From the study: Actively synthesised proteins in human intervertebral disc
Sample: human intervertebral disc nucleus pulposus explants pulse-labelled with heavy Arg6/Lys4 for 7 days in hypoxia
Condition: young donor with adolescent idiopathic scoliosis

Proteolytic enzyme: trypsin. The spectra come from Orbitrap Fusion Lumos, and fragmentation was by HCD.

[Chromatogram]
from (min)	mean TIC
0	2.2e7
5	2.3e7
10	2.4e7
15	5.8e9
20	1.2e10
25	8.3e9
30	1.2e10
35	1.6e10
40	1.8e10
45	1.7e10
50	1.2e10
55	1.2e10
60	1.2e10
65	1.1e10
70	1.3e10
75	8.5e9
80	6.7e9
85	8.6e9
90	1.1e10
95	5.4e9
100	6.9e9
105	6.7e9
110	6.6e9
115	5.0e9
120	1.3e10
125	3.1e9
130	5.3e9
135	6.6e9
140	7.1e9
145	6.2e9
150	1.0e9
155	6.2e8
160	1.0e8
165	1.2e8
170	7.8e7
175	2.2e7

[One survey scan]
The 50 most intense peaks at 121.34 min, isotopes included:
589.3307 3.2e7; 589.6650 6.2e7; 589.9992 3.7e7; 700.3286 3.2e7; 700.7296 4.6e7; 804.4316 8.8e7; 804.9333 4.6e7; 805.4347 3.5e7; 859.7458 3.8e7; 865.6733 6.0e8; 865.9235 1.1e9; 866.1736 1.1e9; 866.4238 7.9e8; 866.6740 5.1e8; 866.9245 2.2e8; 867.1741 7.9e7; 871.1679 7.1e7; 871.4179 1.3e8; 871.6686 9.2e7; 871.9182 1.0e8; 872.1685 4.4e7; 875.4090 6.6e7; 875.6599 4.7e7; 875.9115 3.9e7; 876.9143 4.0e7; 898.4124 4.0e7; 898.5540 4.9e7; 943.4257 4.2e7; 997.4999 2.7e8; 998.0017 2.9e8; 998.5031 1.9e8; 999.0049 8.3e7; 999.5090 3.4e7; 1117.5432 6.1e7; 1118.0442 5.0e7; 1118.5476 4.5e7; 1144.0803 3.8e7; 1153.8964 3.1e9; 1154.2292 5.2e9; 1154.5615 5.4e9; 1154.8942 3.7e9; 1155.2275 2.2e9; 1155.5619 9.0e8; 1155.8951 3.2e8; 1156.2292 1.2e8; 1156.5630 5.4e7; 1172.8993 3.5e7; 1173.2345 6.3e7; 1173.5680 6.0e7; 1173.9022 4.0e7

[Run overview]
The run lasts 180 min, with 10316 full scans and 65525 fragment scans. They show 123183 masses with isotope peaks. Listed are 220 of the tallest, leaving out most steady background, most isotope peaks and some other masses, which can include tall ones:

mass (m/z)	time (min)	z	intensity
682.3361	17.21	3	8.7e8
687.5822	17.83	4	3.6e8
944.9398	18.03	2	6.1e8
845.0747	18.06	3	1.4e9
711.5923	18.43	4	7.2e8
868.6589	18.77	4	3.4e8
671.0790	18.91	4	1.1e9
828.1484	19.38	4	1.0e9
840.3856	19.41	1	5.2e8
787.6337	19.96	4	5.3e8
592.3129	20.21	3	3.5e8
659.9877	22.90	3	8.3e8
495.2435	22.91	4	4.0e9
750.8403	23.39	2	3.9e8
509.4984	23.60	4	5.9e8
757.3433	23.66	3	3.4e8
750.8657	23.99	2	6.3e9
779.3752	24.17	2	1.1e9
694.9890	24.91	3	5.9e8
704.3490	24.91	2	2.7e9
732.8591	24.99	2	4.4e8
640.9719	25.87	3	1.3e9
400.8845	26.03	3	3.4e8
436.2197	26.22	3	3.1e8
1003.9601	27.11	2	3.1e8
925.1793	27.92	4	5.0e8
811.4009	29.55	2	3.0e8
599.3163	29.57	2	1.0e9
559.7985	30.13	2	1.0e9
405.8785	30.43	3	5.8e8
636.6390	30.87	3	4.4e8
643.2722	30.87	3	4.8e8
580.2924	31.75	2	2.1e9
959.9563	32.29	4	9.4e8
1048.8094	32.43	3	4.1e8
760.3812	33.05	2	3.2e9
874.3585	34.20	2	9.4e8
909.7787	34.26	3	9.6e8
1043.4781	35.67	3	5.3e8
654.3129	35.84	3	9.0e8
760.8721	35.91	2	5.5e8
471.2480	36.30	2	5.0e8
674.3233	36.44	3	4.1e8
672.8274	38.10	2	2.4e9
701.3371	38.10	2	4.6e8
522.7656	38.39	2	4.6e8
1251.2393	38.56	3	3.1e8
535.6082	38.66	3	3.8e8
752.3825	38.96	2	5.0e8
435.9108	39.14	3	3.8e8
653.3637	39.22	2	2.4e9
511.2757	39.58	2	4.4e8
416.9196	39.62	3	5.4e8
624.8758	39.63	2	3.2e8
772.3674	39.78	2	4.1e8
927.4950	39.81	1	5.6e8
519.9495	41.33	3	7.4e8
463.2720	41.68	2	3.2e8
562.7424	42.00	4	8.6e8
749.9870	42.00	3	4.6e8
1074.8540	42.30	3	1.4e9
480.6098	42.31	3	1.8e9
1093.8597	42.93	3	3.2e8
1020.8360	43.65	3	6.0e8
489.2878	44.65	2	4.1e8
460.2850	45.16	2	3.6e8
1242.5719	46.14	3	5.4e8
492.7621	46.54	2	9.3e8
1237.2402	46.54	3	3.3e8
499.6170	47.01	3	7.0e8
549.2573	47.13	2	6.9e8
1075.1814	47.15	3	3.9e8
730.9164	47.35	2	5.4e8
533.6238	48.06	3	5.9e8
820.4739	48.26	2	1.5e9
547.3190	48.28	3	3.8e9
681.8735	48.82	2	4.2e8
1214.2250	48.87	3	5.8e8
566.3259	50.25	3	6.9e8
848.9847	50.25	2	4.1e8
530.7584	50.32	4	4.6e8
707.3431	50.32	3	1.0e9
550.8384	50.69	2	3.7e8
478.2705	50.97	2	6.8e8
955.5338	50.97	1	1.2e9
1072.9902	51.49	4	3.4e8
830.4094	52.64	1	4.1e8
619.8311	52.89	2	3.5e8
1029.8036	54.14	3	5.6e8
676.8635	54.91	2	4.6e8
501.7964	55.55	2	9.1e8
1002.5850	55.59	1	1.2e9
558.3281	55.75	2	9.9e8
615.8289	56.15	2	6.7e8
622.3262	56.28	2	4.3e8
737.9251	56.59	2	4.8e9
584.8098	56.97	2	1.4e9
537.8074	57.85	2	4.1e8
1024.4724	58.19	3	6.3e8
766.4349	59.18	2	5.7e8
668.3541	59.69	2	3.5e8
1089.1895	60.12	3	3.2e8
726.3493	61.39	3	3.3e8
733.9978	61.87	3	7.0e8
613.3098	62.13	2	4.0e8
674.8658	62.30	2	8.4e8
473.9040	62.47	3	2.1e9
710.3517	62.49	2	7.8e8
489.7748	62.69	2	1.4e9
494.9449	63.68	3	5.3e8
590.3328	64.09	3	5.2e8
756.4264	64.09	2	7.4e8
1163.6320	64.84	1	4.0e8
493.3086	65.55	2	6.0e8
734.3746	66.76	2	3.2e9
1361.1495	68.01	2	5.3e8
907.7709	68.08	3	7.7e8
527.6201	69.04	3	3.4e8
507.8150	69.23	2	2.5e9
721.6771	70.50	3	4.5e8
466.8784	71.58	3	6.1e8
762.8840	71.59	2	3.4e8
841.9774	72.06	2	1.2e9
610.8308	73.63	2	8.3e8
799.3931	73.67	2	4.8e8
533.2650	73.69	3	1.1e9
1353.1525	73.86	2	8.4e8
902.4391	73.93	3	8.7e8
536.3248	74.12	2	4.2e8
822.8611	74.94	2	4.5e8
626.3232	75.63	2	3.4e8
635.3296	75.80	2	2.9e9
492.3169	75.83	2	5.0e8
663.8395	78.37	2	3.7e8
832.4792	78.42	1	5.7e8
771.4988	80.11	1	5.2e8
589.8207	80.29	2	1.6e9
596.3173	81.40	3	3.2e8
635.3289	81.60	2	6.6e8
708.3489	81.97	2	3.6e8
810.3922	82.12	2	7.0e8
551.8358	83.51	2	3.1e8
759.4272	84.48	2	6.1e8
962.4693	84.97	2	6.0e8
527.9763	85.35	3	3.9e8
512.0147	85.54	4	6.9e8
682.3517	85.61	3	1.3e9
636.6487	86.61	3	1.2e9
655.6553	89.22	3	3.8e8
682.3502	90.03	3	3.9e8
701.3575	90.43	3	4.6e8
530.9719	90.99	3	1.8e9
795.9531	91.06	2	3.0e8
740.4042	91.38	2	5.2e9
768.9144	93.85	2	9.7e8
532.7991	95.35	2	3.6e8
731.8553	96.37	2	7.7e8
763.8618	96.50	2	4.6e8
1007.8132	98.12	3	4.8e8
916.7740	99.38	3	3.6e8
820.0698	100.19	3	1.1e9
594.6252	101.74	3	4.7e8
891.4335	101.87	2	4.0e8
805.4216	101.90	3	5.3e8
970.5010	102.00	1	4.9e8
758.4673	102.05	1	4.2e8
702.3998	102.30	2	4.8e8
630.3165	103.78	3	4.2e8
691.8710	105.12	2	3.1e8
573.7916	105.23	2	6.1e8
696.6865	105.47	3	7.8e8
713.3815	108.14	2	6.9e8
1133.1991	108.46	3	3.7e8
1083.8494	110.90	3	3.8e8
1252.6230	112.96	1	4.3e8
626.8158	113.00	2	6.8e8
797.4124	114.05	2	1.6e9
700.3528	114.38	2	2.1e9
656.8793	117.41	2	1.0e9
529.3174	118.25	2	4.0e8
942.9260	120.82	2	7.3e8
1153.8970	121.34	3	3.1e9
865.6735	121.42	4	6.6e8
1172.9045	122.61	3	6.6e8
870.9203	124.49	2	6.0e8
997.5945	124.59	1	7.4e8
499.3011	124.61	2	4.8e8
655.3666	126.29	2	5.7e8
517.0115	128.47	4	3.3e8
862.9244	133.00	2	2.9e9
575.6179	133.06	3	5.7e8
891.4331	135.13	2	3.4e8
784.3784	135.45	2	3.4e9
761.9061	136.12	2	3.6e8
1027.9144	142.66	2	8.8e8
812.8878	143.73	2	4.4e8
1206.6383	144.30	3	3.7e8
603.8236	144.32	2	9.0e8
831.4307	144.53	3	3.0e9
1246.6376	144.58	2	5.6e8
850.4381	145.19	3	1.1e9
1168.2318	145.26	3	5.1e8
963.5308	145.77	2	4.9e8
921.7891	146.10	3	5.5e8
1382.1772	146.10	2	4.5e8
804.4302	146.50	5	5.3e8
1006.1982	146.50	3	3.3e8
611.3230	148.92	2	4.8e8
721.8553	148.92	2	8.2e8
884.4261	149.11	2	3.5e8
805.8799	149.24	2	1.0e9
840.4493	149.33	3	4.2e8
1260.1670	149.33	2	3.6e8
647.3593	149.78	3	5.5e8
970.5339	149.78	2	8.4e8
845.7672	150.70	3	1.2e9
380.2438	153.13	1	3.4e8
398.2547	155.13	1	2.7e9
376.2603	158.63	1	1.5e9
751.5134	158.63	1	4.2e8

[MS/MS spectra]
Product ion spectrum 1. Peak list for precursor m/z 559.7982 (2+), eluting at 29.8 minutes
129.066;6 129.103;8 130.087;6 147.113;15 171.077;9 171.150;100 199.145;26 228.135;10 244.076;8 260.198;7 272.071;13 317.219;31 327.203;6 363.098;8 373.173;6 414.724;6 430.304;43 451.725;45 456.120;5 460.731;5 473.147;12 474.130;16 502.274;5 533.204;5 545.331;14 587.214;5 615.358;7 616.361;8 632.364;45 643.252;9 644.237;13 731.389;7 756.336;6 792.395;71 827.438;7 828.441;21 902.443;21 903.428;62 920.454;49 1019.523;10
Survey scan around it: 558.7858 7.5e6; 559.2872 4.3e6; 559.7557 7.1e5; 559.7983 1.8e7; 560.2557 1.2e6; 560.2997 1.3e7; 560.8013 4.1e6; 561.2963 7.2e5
Call: VVQC(cam)SDLGLK, 99%
From: Biglycan (BGN, P21810)
Identified fragments: 129.103 y1-H2O, 130.087 y1-NH3, 147.113 y1, 171.150 a2, 199.145 b2, 228.135 internal-VQ, 260.198 y2, 317.219 y3, 327.203 b3, 363.098 internal-C(cam)SD, 373.173 internal-SDLG, 430.304 y4, 451.725 y8-H2O++, 460.731 y8++, 545.331 y5, 632.364 y6, 792.395 y7, 902.443 y8-H2O, 903.428 y8-NH3, 920.454 y8, 1019.523 y9

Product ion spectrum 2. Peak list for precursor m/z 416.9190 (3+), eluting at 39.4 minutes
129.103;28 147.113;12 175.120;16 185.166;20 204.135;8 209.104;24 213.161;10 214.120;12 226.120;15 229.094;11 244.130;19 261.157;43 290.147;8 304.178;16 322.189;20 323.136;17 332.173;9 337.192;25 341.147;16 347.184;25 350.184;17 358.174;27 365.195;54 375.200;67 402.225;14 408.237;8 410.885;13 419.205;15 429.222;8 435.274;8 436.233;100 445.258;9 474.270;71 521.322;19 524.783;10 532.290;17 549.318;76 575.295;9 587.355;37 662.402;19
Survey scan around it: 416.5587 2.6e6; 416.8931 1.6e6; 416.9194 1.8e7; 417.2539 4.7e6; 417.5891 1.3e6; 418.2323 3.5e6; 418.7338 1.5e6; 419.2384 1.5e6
Call: NLHALILVNNK, 99%
From: Decorin (DCN, P07585)
Identified fragments: 129.103 y1-H2O, 147.113 y1, 185.166 internal-LV-CO, 209.104 internal-HA, 213.161 internal-LV, 214.120 internal-VN, 229.094 internal-NN, 244.130 y2-NH3, 261.157 y2, 322.189 internal-LHA, 347.184 b3-H2O, 358.174 y3-NH3, 365.195 b3, 375.200 y3, 408.237 a4, 419.205 b4-NH3, 435.274 internal-LHAL, 436.233 b4, 474.270 y4, 521.322 a5, 532.290 b5-NH3, 549.318 b5, 587.355 y5, 662.402 b6

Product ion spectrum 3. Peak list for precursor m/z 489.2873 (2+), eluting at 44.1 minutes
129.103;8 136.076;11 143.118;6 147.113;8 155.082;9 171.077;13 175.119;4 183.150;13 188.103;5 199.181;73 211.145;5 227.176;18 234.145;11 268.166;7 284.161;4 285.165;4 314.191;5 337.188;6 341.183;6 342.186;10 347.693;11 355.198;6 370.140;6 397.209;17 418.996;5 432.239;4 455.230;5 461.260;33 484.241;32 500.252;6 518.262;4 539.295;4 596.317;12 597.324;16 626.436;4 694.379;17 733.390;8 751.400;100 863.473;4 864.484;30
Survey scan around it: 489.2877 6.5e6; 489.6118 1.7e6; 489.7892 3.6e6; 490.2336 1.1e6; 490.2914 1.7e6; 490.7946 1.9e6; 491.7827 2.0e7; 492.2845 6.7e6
Call: ILGPLSYSK, 99%
From: Lumican (LUM, P51884)
Identified fragments: 129.103 y1-H2O, 136.076 imm. Y, 147.113 y1, 155.082 internal-GP, 183.150 internal-PL-CO, 199.181 a2, 211.145 internal-PL, 227.176 b2, 234.145 y2, 268.166 internal-LGP, 347.693 y6++, 355.198 internal-GPLS, 397.209 y3, 484.241 y4, 597.324 y5, 694.379 y6, 733.390 y7-H2O, 751.400 y7, 864.484 y8

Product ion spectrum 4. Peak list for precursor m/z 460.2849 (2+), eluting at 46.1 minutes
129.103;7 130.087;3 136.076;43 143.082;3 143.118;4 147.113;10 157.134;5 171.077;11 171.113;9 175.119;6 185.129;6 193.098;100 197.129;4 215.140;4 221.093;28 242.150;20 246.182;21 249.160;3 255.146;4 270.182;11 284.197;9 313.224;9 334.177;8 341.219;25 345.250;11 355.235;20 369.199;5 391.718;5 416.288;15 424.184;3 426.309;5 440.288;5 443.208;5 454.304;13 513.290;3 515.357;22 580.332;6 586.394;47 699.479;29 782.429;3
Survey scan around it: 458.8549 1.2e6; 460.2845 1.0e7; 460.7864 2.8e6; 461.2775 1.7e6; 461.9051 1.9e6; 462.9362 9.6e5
Call: GYLAVAVVK, 99%
From: Serotransferrin (TF, Q29443, Bos taurus), a common contaminant
Identified fragments: 129.103 y1-H2O, 130.087 y1-NH3, 136.076 imm. Y, 143.118 internal-AV-CO, 147.113 y1, 157.134 internal-LA-CO, 171.113 internal-AV, 185.129 internal-LA, 193.098 a2, 221.093 b2, 242.150 internal-AVA, 246.182 y2, 270.182 internal-VAV, 284.197 internal-LAV, 334.177 b3, 341.219 internal-AVAV, 345.250 y3, 355.235 internal-LAVA, 416.288 y4, 515.357 y5, 586.394 y6, 699.479 y7

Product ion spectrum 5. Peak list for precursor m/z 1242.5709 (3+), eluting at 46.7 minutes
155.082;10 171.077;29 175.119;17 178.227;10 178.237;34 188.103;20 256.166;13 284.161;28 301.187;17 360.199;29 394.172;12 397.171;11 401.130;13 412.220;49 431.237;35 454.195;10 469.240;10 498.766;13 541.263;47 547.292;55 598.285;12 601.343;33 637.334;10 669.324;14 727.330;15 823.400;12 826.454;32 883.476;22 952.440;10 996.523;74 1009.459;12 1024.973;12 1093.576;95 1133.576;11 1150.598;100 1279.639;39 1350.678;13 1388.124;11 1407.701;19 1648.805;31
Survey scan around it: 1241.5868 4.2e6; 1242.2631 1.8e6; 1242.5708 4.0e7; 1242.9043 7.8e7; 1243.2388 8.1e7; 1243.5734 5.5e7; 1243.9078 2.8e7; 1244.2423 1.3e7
Call: AGEP(ox)GLQGPAGP(ox)P(ox)GEKGEP(ox)GDDGPSGAEGPP(ox)GPQGLAGQR, 30% or something else, 70%
From: Collagen alpha-1(II) chain (COL2A1, P02458), if the peptide is right
Identified fragments: 155.082 internal-GP, 171.077 internal-P(ox)G, 175.119 y1, 284.161 internal-P(ox)GL, 360.199 y3, 397.171 internal-EGPP(ox), 401.130 internal-P(ox)GDD, 412.220 internal-P(ox)GLQ, 431.237 y4, 469.240 internal-P(ox)GLQG, 498.766 y10++, 541.263 b6, 547.292 y11++, 598.285 internal-P(ox)P(ox)GEKG, 601.343 y6, 669.324 b7, 823.400 b9, 826.454 y8, 883.476 y9, 996.523 y10, 1024.973 y22++, 1093.576 y11, 1133.576 y12-NH3, 1150.598 y12, 1279.639 y13, 1350.678 y14, 1388.124 y29++, 1407.701 y15, 1648.805 y18

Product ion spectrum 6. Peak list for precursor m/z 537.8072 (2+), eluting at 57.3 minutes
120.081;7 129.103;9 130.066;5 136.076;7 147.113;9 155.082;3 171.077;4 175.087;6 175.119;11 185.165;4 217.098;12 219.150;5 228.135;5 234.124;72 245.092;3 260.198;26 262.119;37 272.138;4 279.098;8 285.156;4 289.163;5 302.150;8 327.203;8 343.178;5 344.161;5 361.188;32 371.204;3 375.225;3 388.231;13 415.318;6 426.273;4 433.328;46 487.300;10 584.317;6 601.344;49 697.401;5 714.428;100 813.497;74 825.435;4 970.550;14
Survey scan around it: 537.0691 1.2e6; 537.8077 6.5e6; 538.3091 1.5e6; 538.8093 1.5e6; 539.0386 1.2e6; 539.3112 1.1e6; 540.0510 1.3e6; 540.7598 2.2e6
Call: NFVINVVNR, 99%
From: Collagen alpha-2(VI) chain (COL6A2, P12110)
Identified fragments: 120.081 imm. F, 175.119 y1, 228.135 internal-IN, 234.124 a2, 245.092 b2-NH3, 262.119 b2, 272.138 y2-NH3, 289.163 y2, 327.203 internal-VIN, 343.178 b3-H2O, 344.161 b3-NH3, 361.188 b3, 371.204 y3-NH3, 388.231 y3, 426.273 internal-VINV, 487.300 y4, 584.317 y5-NH3, 601.344 y5, 697.401 y6-NH3, 714.428 y6, 813.497 y7

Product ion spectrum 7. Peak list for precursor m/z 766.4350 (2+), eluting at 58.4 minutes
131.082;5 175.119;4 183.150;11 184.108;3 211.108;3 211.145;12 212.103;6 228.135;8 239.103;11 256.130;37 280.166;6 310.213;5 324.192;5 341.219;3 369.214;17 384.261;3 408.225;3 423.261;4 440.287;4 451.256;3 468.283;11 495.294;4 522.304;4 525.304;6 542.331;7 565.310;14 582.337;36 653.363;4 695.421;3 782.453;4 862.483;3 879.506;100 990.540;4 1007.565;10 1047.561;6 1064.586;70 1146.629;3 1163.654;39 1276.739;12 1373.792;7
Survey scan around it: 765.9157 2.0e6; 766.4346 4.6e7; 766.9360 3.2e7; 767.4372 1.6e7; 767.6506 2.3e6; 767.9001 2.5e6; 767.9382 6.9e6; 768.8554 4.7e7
Call: (cam)-TPIVGQPSIPGGPVR, 80% or something else, 20%
From: Alpha-2-HS-glycoprotein (AHSG, P12763, Bos taurus), a common contaminant, if the peptide is right
Identified fragments: 131.082 a1, 175.119 y1, 183.150 internal-PI-CO, 211.145 internal-PI, 212.103 internal-PGG, 228.135 a2, 256.130 b2, 310.213 internal-PIV, 341.219 a3, 369.214 b3, 408.225 internal-PGGPV, 440.287 a4, 468.283 b4, 495.294 internal-PIVGQ, 525.304 b5, 565.310 y6-NH3, 582.337 y6, 653.363 b6, 695.421 y7, 782.453 y8, 862.483 y9-NH3, 879.506 y9, 990.540 y10-NH3, 1007.565 y10, 1047.561 y11-NH3, 1064.586 y11, 1146.629 y12-NH3, 1163.654 y12, 1276.739 y13, 1373.792 y14

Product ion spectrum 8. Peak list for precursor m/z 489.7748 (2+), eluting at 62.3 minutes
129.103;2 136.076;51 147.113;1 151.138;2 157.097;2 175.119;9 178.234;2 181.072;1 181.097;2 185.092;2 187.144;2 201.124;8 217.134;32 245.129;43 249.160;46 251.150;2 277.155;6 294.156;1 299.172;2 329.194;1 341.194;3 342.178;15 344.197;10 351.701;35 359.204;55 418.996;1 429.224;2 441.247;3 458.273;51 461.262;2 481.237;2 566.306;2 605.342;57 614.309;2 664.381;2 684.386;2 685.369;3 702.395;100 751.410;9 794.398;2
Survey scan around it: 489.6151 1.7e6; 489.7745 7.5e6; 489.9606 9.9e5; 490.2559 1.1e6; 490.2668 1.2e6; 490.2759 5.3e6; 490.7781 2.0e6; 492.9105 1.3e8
Call: YLPFVPSR, 99%
From: Fibromodulin (FMOD, Q06828)
Identified fragments: 136.076 imm. Y, 157.097 internal-PS-CO, 175.119 y1, 185.092 internal-PS, 217.134 internal-PF-CO, 245.129 internal-PF, 249.160 a2, 277.155 b2, 341.194 y3-H2O, 342.178 y3-NH3, 344.197 internal-PFV, 351.701 y6++, 359.204 y3, 441.247 y4-NH3, 458.273 y4, 605.342 y5, 684.386 y6-H2O, 685.369 y6-NH3, 702.395 y6

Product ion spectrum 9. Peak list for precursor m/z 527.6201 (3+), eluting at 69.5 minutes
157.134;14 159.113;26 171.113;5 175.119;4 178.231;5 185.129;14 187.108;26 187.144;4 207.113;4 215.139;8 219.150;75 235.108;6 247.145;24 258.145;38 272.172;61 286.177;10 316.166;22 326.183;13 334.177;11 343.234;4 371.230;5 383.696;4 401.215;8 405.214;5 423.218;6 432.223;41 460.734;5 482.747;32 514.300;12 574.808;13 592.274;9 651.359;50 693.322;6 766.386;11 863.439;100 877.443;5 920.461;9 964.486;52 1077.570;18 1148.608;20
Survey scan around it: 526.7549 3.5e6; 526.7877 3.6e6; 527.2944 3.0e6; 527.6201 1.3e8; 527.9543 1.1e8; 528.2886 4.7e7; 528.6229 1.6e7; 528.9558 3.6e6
Call: VFSVAITPDHLEPR, 99%
From: Collagen alpha-1(VI) chain (COL6A1, P12109)
Identified fragments: 157.134 internal-AI-CO, 159.113 internal-SV-CO, 171.113 internal-VA, 175.119 y1, 185.129 internal-AI, 187.108 internal-SV, 187.144 internal-IT-CO, 207.113 internal-FS-CO, 215.139 internal-IT, 219.150 a2, 235.108 internal-FS, 247.145 b2, 258.145 internal-SVA, 272.172 y2, 286.177 internal-AIT, 316.166 b3-H2O, 326.183 y5++, 334.177 b3, 371.230 internal-SVAI, 383.696 y6++, 401.215 y3, 405.214 internal-FSVA, 423.218 y7-H2O++, 432.223 y7++, 482.747 y8++, 514.300 y4, 574.808 y10++, 592.274 internal-PDHLE, 651.359 y5, 766.386 y6, 863.439 y7, 964.486 y8, 1077.570 y9, 1148.608 y10

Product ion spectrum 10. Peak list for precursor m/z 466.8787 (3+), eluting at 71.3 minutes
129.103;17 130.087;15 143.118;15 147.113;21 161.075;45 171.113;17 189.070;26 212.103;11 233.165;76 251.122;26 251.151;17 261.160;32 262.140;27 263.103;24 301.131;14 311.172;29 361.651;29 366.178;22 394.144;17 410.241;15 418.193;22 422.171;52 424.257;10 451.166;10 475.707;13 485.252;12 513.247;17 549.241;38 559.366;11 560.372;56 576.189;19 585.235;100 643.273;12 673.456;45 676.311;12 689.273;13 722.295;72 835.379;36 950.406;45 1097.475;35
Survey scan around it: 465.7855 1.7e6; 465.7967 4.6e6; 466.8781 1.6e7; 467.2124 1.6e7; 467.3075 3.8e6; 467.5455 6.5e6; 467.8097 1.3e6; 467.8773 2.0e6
Call: LGMFDLHYC(cam)DK, 99%
From: Alpha-1-antiproteinase (SERPINA1, P34955, Bos taurus), a common contaminant
Identified fragments: 129.103 y1-H2O, 130.087 y1-NH3, 143.118 a2, 147.113 y1, 161.075 internal-GM-CO, 171.113 b2, 189.070 internal-GM, 251.151 internal-LH, 262.140 y2, 263.103 internal-FD, 301.131 internal-HY, 361.651 y5++, 366.178 internal-DLH, 394.144 internal-MFD, 418.193 y6++, 422.171 y3, 451.166 internal-GMFD, 475.707 y7++, 513.247 internal-FDLH, 549.241 y8++, 576.189 internal-HYC(cam)D, 585.235 y4, 643.273 y10++, 722.295 y5, 835.379 y6, 950.406 y7, 1097.475 y8

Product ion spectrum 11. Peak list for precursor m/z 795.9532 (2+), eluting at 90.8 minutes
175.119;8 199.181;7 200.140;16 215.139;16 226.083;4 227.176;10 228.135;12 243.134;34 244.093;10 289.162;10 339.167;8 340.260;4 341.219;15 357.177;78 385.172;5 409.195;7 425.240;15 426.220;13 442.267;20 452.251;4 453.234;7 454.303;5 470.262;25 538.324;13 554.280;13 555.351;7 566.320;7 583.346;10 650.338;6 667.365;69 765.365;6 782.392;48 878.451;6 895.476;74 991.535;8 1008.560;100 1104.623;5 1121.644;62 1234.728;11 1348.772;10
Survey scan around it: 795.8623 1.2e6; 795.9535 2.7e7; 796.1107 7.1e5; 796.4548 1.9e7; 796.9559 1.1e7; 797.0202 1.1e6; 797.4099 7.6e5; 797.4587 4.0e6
Call: LENLLLLDLQHNR, 99%
From: Prolargin (PRELP, P51888)
Identified fragments: 175.119 y1, 199.181 internal-LL-CO, 200.140 internal-NL-CO, 215.139 a2, 226.083 internal-EN-H2O, 227.176 internal-LL, 228.135 internal-NL, 243.134 b2, 244.093 internal-EN, 289.162 y2, 339.167 b3-H2O, 340.260 internal-LLL, 341.219 internal-NLL, 357.177 b3, 409.195 y3-NH3, 426.220 y3, 442.267 a4, 452.251 b4-H2O, 453.234 b4-NH3, 454.303 internal-NLLL, 470.262 b4, 554.280 y4, 555.351 a5, 566.320 b5-NH3, 583.346 b5, 650.338 y5-NH3, 667.365 y5, 765.365 y6-NH3, 782.392 y6, 878.451 y7-NH3, 895.476 y7, 991.535 y8-NH3, 1008.560 y8, 1104.623 y9-NH3, 1121.644 y9, 1234.728 y10, 1348.772 y11

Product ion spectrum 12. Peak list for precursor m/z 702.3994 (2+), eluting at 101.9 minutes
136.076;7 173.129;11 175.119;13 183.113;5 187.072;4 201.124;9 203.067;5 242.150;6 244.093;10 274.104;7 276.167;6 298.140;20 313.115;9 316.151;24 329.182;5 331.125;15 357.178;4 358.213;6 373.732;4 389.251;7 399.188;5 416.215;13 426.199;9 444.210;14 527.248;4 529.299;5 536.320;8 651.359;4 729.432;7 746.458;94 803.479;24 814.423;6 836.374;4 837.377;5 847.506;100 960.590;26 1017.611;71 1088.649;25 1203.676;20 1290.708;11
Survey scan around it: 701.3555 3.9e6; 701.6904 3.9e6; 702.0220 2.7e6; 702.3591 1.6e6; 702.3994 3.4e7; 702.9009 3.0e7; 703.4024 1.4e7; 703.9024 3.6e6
Call: LSDAGITPLFLTR, 99%
From: Collagen alpha-3(VI) chain (COL6A3, P12111)
Identified fragments: 173.129 a2, 175.119 y1, 183.113 b2-H2O, 187.072 internal-DA, 201.124 b2, 203.067 internal-SD, 242.150 internal-AGI, 244.093 internal-DAG, 274.104 internal-SDA, 276.167 y2, 298.140 b3-H2O, 316.151 b3, 331.125 internal-SDAG, 357.178 internal-DAGI, 358.213 internal-PLF, 373.732 y6++, 389.251 y3, 416.215 a5, 426.199 b5-H2O, 444.210 b5, 536.320 y4, 729.432 y6-NH3, 746.458 y6, 847.506 y7, 960.590 y8, 1017.611 y9, 1088.649 y10, 1203.676 y11, 1290.708 y12

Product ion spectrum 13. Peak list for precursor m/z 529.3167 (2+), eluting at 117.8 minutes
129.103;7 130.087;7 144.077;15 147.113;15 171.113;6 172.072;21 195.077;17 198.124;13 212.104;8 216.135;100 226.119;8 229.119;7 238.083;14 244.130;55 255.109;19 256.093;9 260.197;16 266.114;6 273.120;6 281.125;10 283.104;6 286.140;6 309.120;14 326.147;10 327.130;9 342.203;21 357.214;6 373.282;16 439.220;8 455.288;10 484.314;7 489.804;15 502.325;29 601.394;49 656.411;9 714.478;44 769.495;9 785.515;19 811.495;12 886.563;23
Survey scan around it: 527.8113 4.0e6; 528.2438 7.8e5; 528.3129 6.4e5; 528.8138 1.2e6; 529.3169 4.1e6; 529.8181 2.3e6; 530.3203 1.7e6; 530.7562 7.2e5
Call: (carb)-QTALVELLK, 85% or something else, 15%
From: Albumin (ALB, P02769, Bos taurus), a common contaminant
Identified fragments: 129.103 y1-H2O, 130.087 y1-NH3, 144.077 a1, 147.113 y1, 172.072 b1, 229.119 internal-VE, 255.109 b2-H2O, 256.093 b2-NH3, 260.197 y2, 273.120 b2, 326.147 b3-H2O, 327.130 b3-NH3, 342.203 internal-LVE, 373.282 y3, 455.288 internal-LVEL, 484.314 y4-H2O, 502.325 y4, 601.394 y5, 714.478 y6, 785.515 y7, 886.563 y8

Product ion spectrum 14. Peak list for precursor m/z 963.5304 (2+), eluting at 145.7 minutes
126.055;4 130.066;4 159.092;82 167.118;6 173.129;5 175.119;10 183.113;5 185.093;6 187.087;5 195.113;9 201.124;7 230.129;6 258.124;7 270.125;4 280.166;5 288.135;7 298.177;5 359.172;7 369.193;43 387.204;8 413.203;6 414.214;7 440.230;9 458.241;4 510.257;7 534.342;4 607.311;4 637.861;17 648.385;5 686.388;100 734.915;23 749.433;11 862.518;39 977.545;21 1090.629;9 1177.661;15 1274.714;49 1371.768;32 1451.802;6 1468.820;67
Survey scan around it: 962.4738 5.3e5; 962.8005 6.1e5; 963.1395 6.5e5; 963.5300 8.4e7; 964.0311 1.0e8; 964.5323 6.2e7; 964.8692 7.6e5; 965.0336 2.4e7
Call: VTWAPPPSIDLTNFLVR, 99%
From: Fibronectin (FN1, P02751)
Identified fragments: 159.092 imm. W, 167.118 internal-PP-CO, 173.129 a2, 175.119 y1, 183.113 b2-H2O, 185.093 internal-PS, 195.113 internal-PP, 201.124 b2, 230.129 internal-WA-CO, 258.124 internal-WA, 270.125 internal-TW-H2O, 280.166 internal-PSI-H2O, 288.135 internal-TW, 298.177 internal-PSI, 359.172 internal-TWA, 369.193 b3-H2O, 387.204 b3, 413.203 internal-PSID, 440.230 b4-H2O, 458.241 b4, 510.257 internal-PPSID, 534.342 y4, 607.311 internal-PPPSID, 637.861 y11++, 648.385 y5, 686.388 y12++, 734.915 y13++, 749.433 y6, 862.518 y7, 977.545 y8, 1090.629 y9, 1177.661 y10, 1274.714 y11, 1371.768 y12, 1451.802 y13-NH3, 1468.820 y13

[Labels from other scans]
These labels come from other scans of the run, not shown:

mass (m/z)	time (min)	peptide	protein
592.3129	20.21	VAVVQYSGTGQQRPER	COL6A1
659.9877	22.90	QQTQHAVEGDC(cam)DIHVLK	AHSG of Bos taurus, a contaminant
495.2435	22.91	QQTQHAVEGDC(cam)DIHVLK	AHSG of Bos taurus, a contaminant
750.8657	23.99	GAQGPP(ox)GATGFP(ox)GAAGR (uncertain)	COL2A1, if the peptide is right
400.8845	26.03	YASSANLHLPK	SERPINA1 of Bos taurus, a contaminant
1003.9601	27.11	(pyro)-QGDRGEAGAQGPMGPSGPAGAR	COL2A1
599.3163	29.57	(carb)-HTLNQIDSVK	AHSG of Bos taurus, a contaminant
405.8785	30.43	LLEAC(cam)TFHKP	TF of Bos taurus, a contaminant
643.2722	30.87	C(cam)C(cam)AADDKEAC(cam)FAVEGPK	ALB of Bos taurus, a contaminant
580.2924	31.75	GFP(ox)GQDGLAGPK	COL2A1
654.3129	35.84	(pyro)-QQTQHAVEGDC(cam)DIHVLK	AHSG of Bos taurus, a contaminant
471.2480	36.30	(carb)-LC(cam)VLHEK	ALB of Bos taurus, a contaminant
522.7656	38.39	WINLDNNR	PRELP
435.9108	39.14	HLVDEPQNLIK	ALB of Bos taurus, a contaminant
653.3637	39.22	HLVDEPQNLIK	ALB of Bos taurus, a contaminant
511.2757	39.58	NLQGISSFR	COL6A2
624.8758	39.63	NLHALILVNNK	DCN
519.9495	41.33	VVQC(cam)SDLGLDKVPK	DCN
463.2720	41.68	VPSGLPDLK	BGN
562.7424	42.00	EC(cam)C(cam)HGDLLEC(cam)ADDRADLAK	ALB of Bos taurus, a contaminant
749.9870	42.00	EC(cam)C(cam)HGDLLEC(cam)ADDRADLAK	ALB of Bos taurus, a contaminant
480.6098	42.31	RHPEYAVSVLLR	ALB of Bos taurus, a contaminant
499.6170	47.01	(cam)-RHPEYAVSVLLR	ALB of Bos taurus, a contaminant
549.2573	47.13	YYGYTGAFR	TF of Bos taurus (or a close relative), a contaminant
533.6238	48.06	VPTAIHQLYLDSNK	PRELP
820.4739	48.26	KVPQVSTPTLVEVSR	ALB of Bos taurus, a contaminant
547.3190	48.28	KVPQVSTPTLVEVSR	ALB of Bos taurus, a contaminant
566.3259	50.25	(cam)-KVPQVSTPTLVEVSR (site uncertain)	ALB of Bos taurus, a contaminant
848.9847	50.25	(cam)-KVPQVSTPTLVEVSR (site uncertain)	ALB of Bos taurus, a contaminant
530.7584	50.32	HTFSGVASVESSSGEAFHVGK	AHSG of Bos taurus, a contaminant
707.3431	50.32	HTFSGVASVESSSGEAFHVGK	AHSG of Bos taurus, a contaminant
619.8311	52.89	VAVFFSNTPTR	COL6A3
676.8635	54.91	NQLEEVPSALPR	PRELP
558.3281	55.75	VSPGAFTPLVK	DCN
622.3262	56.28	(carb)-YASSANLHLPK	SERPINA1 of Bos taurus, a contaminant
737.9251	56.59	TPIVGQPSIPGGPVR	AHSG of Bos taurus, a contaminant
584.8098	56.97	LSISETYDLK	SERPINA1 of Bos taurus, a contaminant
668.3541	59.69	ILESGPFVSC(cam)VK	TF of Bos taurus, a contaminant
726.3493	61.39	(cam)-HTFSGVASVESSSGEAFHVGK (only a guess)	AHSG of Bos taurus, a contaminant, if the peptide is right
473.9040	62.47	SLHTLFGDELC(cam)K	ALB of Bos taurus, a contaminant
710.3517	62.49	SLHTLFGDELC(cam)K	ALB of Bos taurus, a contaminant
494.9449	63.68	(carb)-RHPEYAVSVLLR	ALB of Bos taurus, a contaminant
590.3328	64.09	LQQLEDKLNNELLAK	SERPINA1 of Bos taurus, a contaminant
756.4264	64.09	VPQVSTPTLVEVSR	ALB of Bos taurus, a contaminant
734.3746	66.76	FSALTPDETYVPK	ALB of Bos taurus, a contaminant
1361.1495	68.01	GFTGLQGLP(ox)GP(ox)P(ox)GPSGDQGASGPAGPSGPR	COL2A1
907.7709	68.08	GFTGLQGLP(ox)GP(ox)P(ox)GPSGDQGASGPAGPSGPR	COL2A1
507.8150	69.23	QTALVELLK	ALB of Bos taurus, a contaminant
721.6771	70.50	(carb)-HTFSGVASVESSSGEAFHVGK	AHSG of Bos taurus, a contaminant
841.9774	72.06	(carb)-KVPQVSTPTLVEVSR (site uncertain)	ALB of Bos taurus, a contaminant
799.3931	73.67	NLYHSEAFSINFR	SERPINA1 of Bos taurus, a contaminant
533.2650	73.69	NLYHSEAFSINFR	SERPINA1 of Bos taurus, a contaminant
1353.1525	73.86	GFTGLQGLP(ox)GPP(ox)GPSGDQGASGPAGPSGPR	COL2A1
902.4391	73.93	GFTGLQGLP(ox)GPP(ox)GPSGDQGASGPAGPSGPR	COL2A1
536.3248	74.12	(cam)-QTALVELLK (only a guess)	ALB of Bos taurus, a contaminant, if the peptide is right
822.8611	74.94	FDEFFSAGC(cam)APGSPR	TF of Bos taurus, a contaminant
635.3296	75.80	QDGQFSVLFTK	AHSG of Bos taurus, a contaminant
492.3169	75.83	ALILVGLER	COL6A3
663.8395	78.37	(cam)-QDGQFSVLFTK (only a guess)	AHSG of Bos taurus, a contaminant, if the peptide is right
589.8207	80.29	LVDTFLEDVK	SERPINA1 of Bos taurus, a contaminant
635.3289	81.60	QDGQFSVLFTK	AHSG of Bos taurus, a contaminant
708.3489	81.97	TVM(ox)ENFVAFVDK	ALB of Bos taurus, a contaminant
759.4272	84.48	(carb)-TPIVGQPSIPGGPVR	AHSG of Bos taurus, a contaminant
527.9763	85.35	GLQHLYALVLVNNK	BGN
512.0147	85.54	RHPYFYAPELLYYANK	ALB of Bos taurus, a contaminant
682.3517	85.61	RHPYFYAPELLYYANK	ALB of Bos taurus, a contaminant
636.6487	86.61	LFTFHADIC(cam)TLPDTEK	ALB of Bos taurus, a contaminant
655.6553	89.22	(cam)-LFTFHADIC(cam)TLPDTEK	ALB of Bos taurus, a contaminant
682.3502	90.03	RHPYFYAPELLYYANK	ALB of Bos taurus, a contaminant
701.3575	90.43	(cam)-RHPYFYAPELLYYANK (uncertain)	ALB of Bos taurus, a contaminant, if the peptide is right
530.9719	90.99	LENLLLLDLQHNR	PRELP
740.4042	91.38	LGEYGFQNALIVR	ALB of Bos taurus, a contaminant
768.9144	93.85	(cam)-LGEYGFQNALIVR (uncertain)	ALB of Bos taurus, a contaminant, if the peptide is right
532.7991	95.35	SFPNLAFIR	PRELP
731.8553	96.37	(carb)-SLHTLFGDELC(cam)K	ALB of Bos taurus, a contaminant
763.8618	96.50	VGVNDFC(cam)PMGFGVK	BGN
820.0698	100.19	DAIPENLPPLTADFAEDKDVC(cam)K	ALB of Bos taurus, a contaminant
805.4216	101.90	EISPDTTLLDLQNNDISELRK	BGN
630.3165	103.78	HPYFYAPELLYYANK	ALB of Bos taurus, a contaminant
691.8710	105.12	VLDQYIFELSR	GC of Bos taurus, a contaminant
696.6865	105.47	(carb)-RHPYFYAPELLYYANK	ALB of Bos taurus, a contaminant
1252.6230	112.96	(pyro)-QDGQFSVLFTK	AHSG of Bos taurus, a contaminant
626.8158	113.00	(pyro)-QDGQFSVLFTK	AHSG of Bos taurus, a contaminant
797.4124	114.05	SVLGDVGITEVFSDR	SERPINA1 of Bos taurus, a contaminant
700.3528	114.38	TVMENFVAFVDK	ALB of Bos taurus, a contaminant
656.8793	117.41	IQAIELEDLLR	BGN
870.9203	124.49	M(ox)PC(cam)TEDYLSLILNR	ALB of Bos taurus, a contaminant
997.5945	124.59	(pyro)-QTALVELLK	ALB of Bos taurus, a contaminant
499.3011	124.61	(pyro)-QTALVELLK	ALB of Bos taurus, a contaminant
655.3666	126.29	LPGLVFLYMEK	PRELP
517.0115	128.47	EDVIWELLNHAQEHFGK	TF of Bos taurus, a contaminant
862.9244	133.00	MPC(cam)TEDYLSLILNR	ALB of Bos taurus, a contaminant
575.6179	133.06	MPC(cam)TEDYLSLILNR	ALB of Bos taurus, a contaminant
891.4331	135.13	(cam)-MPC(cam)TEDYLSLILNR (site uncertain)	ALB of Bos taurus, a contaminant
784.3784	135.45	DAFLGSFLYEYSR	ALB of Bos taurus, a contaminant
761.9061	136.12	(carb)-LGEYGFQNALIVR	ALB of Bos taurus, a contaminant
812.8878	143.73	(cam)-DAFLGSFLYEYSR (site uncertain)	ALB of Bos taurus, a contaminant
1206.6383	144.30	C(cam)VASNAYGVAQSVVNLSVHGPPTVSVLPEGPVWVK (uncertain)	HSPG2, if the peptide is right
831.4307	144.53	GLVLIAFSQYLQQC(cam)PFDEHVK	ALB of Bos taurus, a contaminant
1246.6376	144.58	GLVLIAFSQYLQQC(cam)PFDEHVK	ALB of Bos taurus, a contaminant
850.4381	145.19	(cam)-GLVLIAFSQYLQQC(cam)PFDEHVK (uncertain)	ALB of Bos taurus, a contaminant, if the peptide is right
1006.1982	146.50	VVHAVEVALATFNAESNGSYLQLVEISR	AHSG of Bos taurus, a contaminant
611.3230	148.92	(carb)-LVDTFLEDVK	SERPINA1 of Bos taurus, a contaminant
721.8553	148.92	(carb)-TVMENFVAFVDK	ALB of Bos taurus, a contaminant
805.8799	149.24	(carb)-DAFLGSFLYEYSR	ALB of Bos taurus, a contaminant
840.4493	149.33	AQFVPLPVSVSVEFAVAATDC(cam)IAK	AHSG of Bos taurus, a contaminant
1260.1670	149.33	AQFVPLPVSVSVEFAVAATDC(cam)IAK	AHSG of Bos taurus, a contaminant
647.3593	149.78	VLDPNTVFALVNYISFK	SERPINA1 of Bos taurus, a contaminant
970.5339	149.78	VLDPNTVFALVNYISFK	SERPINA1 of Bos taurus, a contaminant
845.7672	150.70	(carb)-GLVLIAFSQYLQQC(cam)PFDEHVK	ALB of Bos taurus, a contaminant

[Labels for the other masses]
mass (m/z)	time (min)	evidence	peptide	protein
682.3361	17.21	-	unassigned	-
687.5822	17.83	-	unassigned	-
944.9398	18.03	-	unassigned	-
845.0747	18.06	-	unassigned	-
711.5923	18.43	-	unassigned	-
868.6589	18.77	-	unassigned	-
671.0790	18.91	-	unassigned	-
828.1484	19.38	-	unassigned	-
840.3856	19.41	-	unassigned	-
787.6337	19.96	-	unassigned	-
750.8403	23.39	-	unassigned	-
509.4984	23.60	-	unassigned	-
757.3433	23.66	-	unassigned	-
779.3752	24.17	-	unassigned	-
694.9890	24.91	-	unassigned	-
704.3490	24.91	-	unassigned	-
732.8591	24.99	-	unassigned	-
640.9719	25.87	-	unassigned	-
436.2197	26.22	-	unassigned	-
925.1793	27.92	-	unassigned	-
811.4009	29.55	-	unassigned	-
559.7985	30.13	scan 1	VVQC(cam)SDLGLK	BGN
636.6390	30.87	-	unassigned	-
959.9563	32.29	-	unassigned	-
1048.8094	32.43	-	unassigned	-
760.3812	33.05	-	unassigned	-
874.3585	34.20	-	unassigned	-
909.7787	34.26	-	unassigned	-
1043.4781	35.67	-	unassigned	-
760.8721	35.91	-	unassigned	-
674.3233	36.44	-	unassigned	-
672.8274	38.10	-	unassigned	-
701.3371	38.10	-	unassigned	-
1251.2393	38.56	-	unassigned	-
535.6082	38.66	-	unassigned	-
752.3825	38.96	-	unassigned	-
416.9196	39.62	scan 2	NLHALILVNNK	DCN
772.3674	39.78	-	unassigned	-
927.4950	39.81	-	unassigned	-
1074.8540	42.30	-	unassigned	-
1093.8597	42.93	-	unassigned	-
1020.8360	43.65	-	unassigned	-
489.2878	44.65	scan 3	ILGPLSYSK	LUM
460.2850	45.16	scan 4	GYLAVAVVK	TF of Bos taurus, a contaminant
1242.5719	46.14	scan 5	AGEP(ox)GLQGPAGP(ox)P(ox)GEKGEP(ox)GDDGPSGAEGPP(ox)GPQGLAGQR (only a guess)	COL2A1, if the peptide is right
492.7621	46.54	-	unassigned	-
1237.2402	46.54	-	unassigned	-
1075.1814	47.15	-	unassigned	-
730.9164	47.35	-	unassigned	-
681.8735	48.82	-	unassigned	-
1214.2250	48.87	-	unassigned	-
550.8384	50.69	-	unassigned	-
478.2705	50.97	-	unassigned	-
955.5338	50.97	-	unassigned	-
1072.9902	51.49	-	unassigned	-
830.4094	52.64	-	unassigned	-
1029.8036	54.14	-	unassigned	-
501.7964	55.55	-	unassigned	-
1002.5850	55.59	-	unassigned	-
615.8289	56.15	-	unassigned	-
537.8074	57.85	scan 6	NFVINVVNR	COL6A2
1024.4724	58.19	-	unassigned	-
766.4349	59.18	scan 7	(cam)-TPIVGQPSIPGGPVR (uncertain)	AHSG of Bos taurus, a contaminant, if the peptide is right
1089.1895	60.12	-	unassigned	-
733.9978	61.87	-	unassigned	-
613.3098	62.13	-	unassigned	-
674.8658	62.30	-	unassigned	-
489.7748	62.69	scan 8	YLPFVPSR	FMOD
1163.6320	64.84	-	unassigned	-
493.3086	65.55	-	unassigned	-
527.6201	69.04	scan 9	VFSVAITPDHLEPR	COL6A1
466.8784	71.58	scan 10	LGMFDLHYC(cam)DK	SERPINA1 of Bos taurus, a contaminant
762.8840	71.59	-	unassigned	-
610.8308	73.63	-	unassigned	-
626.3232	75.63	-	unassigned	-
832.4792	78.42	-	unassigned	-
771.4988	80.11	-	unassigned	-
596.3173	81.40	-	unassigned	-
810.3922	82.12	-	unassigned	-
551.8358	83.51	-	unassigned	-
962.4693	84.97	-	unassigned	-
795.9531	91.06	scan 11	LENLLLLDLQHNR	PRELP
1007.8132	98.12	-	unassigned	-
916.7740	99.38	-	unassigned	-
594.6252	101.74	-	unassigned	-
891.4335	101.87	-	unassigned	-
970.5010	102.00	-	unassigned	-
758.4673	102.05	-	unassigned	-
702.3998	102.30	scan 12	LSDAGITPLFLTR	COL6A3
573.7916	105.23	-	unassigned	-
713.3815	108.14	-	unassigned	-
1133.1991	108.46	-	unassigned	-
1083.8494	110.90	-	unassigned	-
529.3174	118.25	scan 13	(carb)-QTALVELLK	ALB of Bos taurus, a contaminant
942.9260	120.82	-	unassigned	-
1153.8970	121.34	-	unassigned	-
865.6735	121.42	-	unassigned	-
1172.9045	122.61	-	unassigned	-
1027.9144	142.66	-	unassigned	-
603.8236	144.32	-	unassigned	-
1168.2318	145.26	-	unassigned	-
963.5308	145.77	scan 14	VTWAPPPSIDLTNFLVR	FN1
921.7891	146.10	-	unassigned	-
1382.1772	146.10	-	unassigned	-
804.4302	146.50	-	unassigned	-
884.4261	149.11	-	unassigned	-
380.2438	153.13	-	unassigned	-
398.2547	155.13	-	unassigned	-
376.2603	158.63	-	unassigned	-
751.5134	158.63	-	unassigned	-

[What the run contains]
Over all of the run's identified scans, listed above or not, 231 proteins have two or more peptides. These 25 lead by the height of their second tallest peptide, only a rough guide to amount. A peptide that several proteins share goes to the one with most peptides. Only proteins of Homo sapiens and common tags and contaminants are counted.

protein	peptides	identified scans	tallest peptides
Albumin (ALB, P02769, Bos taurus), a common contaminant	117	1232	5.2e9 5.2e9 3.8e9
Alpha-2-HS-glycoprotein (AHSG, P12763, Bos taurus), a common contaminant	43	282	4.8e9 4.0e9 2.9e9
Collagen alpha-1(II) chain (COL2A1, P02458)	52	172	6.3e9 2.1e9 8.7e8
Alpha-1-antiproteinase (SERPINA1, P34955, Bos taurus), a common contaminant	43	249	1.6e9 1.6e9 1.4e9
Biglycan (BGN, P21810)	30	169	1.0e9 1.0e9 5.3e8
Decorin (DCN, P07585)	29	117	9.9e8 7.4e8 5.4e8
Prolargin (PRELP, P51888)	41	237	1.8e9 5.9e8 5.7e8
Serotransferrin (TF, Q29443, Bos taurus), a common contaminant	63	263	6.9e8 5.8e8 4.6e8
Collagen alpha-3(VI) chain (COL6A3, P12111)	104	305	5.0e8 4.8e8 3.5e8
Collagen alpha-2(VI) chain (COL6A2, P12110)	30	112	4.4e8 4.1e8 2.5e8
Collagen alpha-1(VI) chain (COL6A1, P12109)	46	162	3.5e8 3.4e8 2.8e8
Fibronectin (FN1, P02751)	79	270	4.9e8 3.0e8 2.8e8
Fibromodulin (FMOD, Q06828)	22	123	1.4e9 3.0e8 2.7e8
Lumican (LUM, P51884)	18	75	4.1e8 2.5e8 1.9e8
Aggrecan core protein (ACAN, P16112)	39	109	2.9e8 2.0e8 1.9e8
Mimecan (OGN, P20774)	18	62	3.0e8 2.0e8 1.8e8
Vitamin D-binding protein (GC, Q3MHN5, Bos taurus), a common contaminant	27	67	3.1e8 1.4e8 1.4e8
Vimentin (VIM, P08670)	27	54	1.5e8 1.4e8 1.3e8
Keratin, type II cytoskeletal 1 (KRT1, P04264), a common contaminant	26	65	1.8e8 1.3e8 9.1e7
Alpha-2-macroglobulin (A2M, Q7SIH1, Bos taurus), a common contaminant	63	168	1.1e8 1.1e8 1.1e8
Clusterin (CLU, P10909)	21	62	2.7e8 1.0e8 7.6e7
Transthyretin (TTR, O46375, Bos taurus), a common contaminant	6	22	1.6e8 1.0e8 8.0e7
Inter-alpha-trypsin inhibitor heavy chain H2 (ITIH2, P19823)	5	9	1.2e8 1.0e8 3.4e7
Collagen alpha-1(I) chain (COL1A1, P02452)	19	29	9.9e7 9.9e7 3.0e7
Serine protease HTRA1 (HTRA1, Q92743)	14	41	1.1e8 8.4e7 6.7e7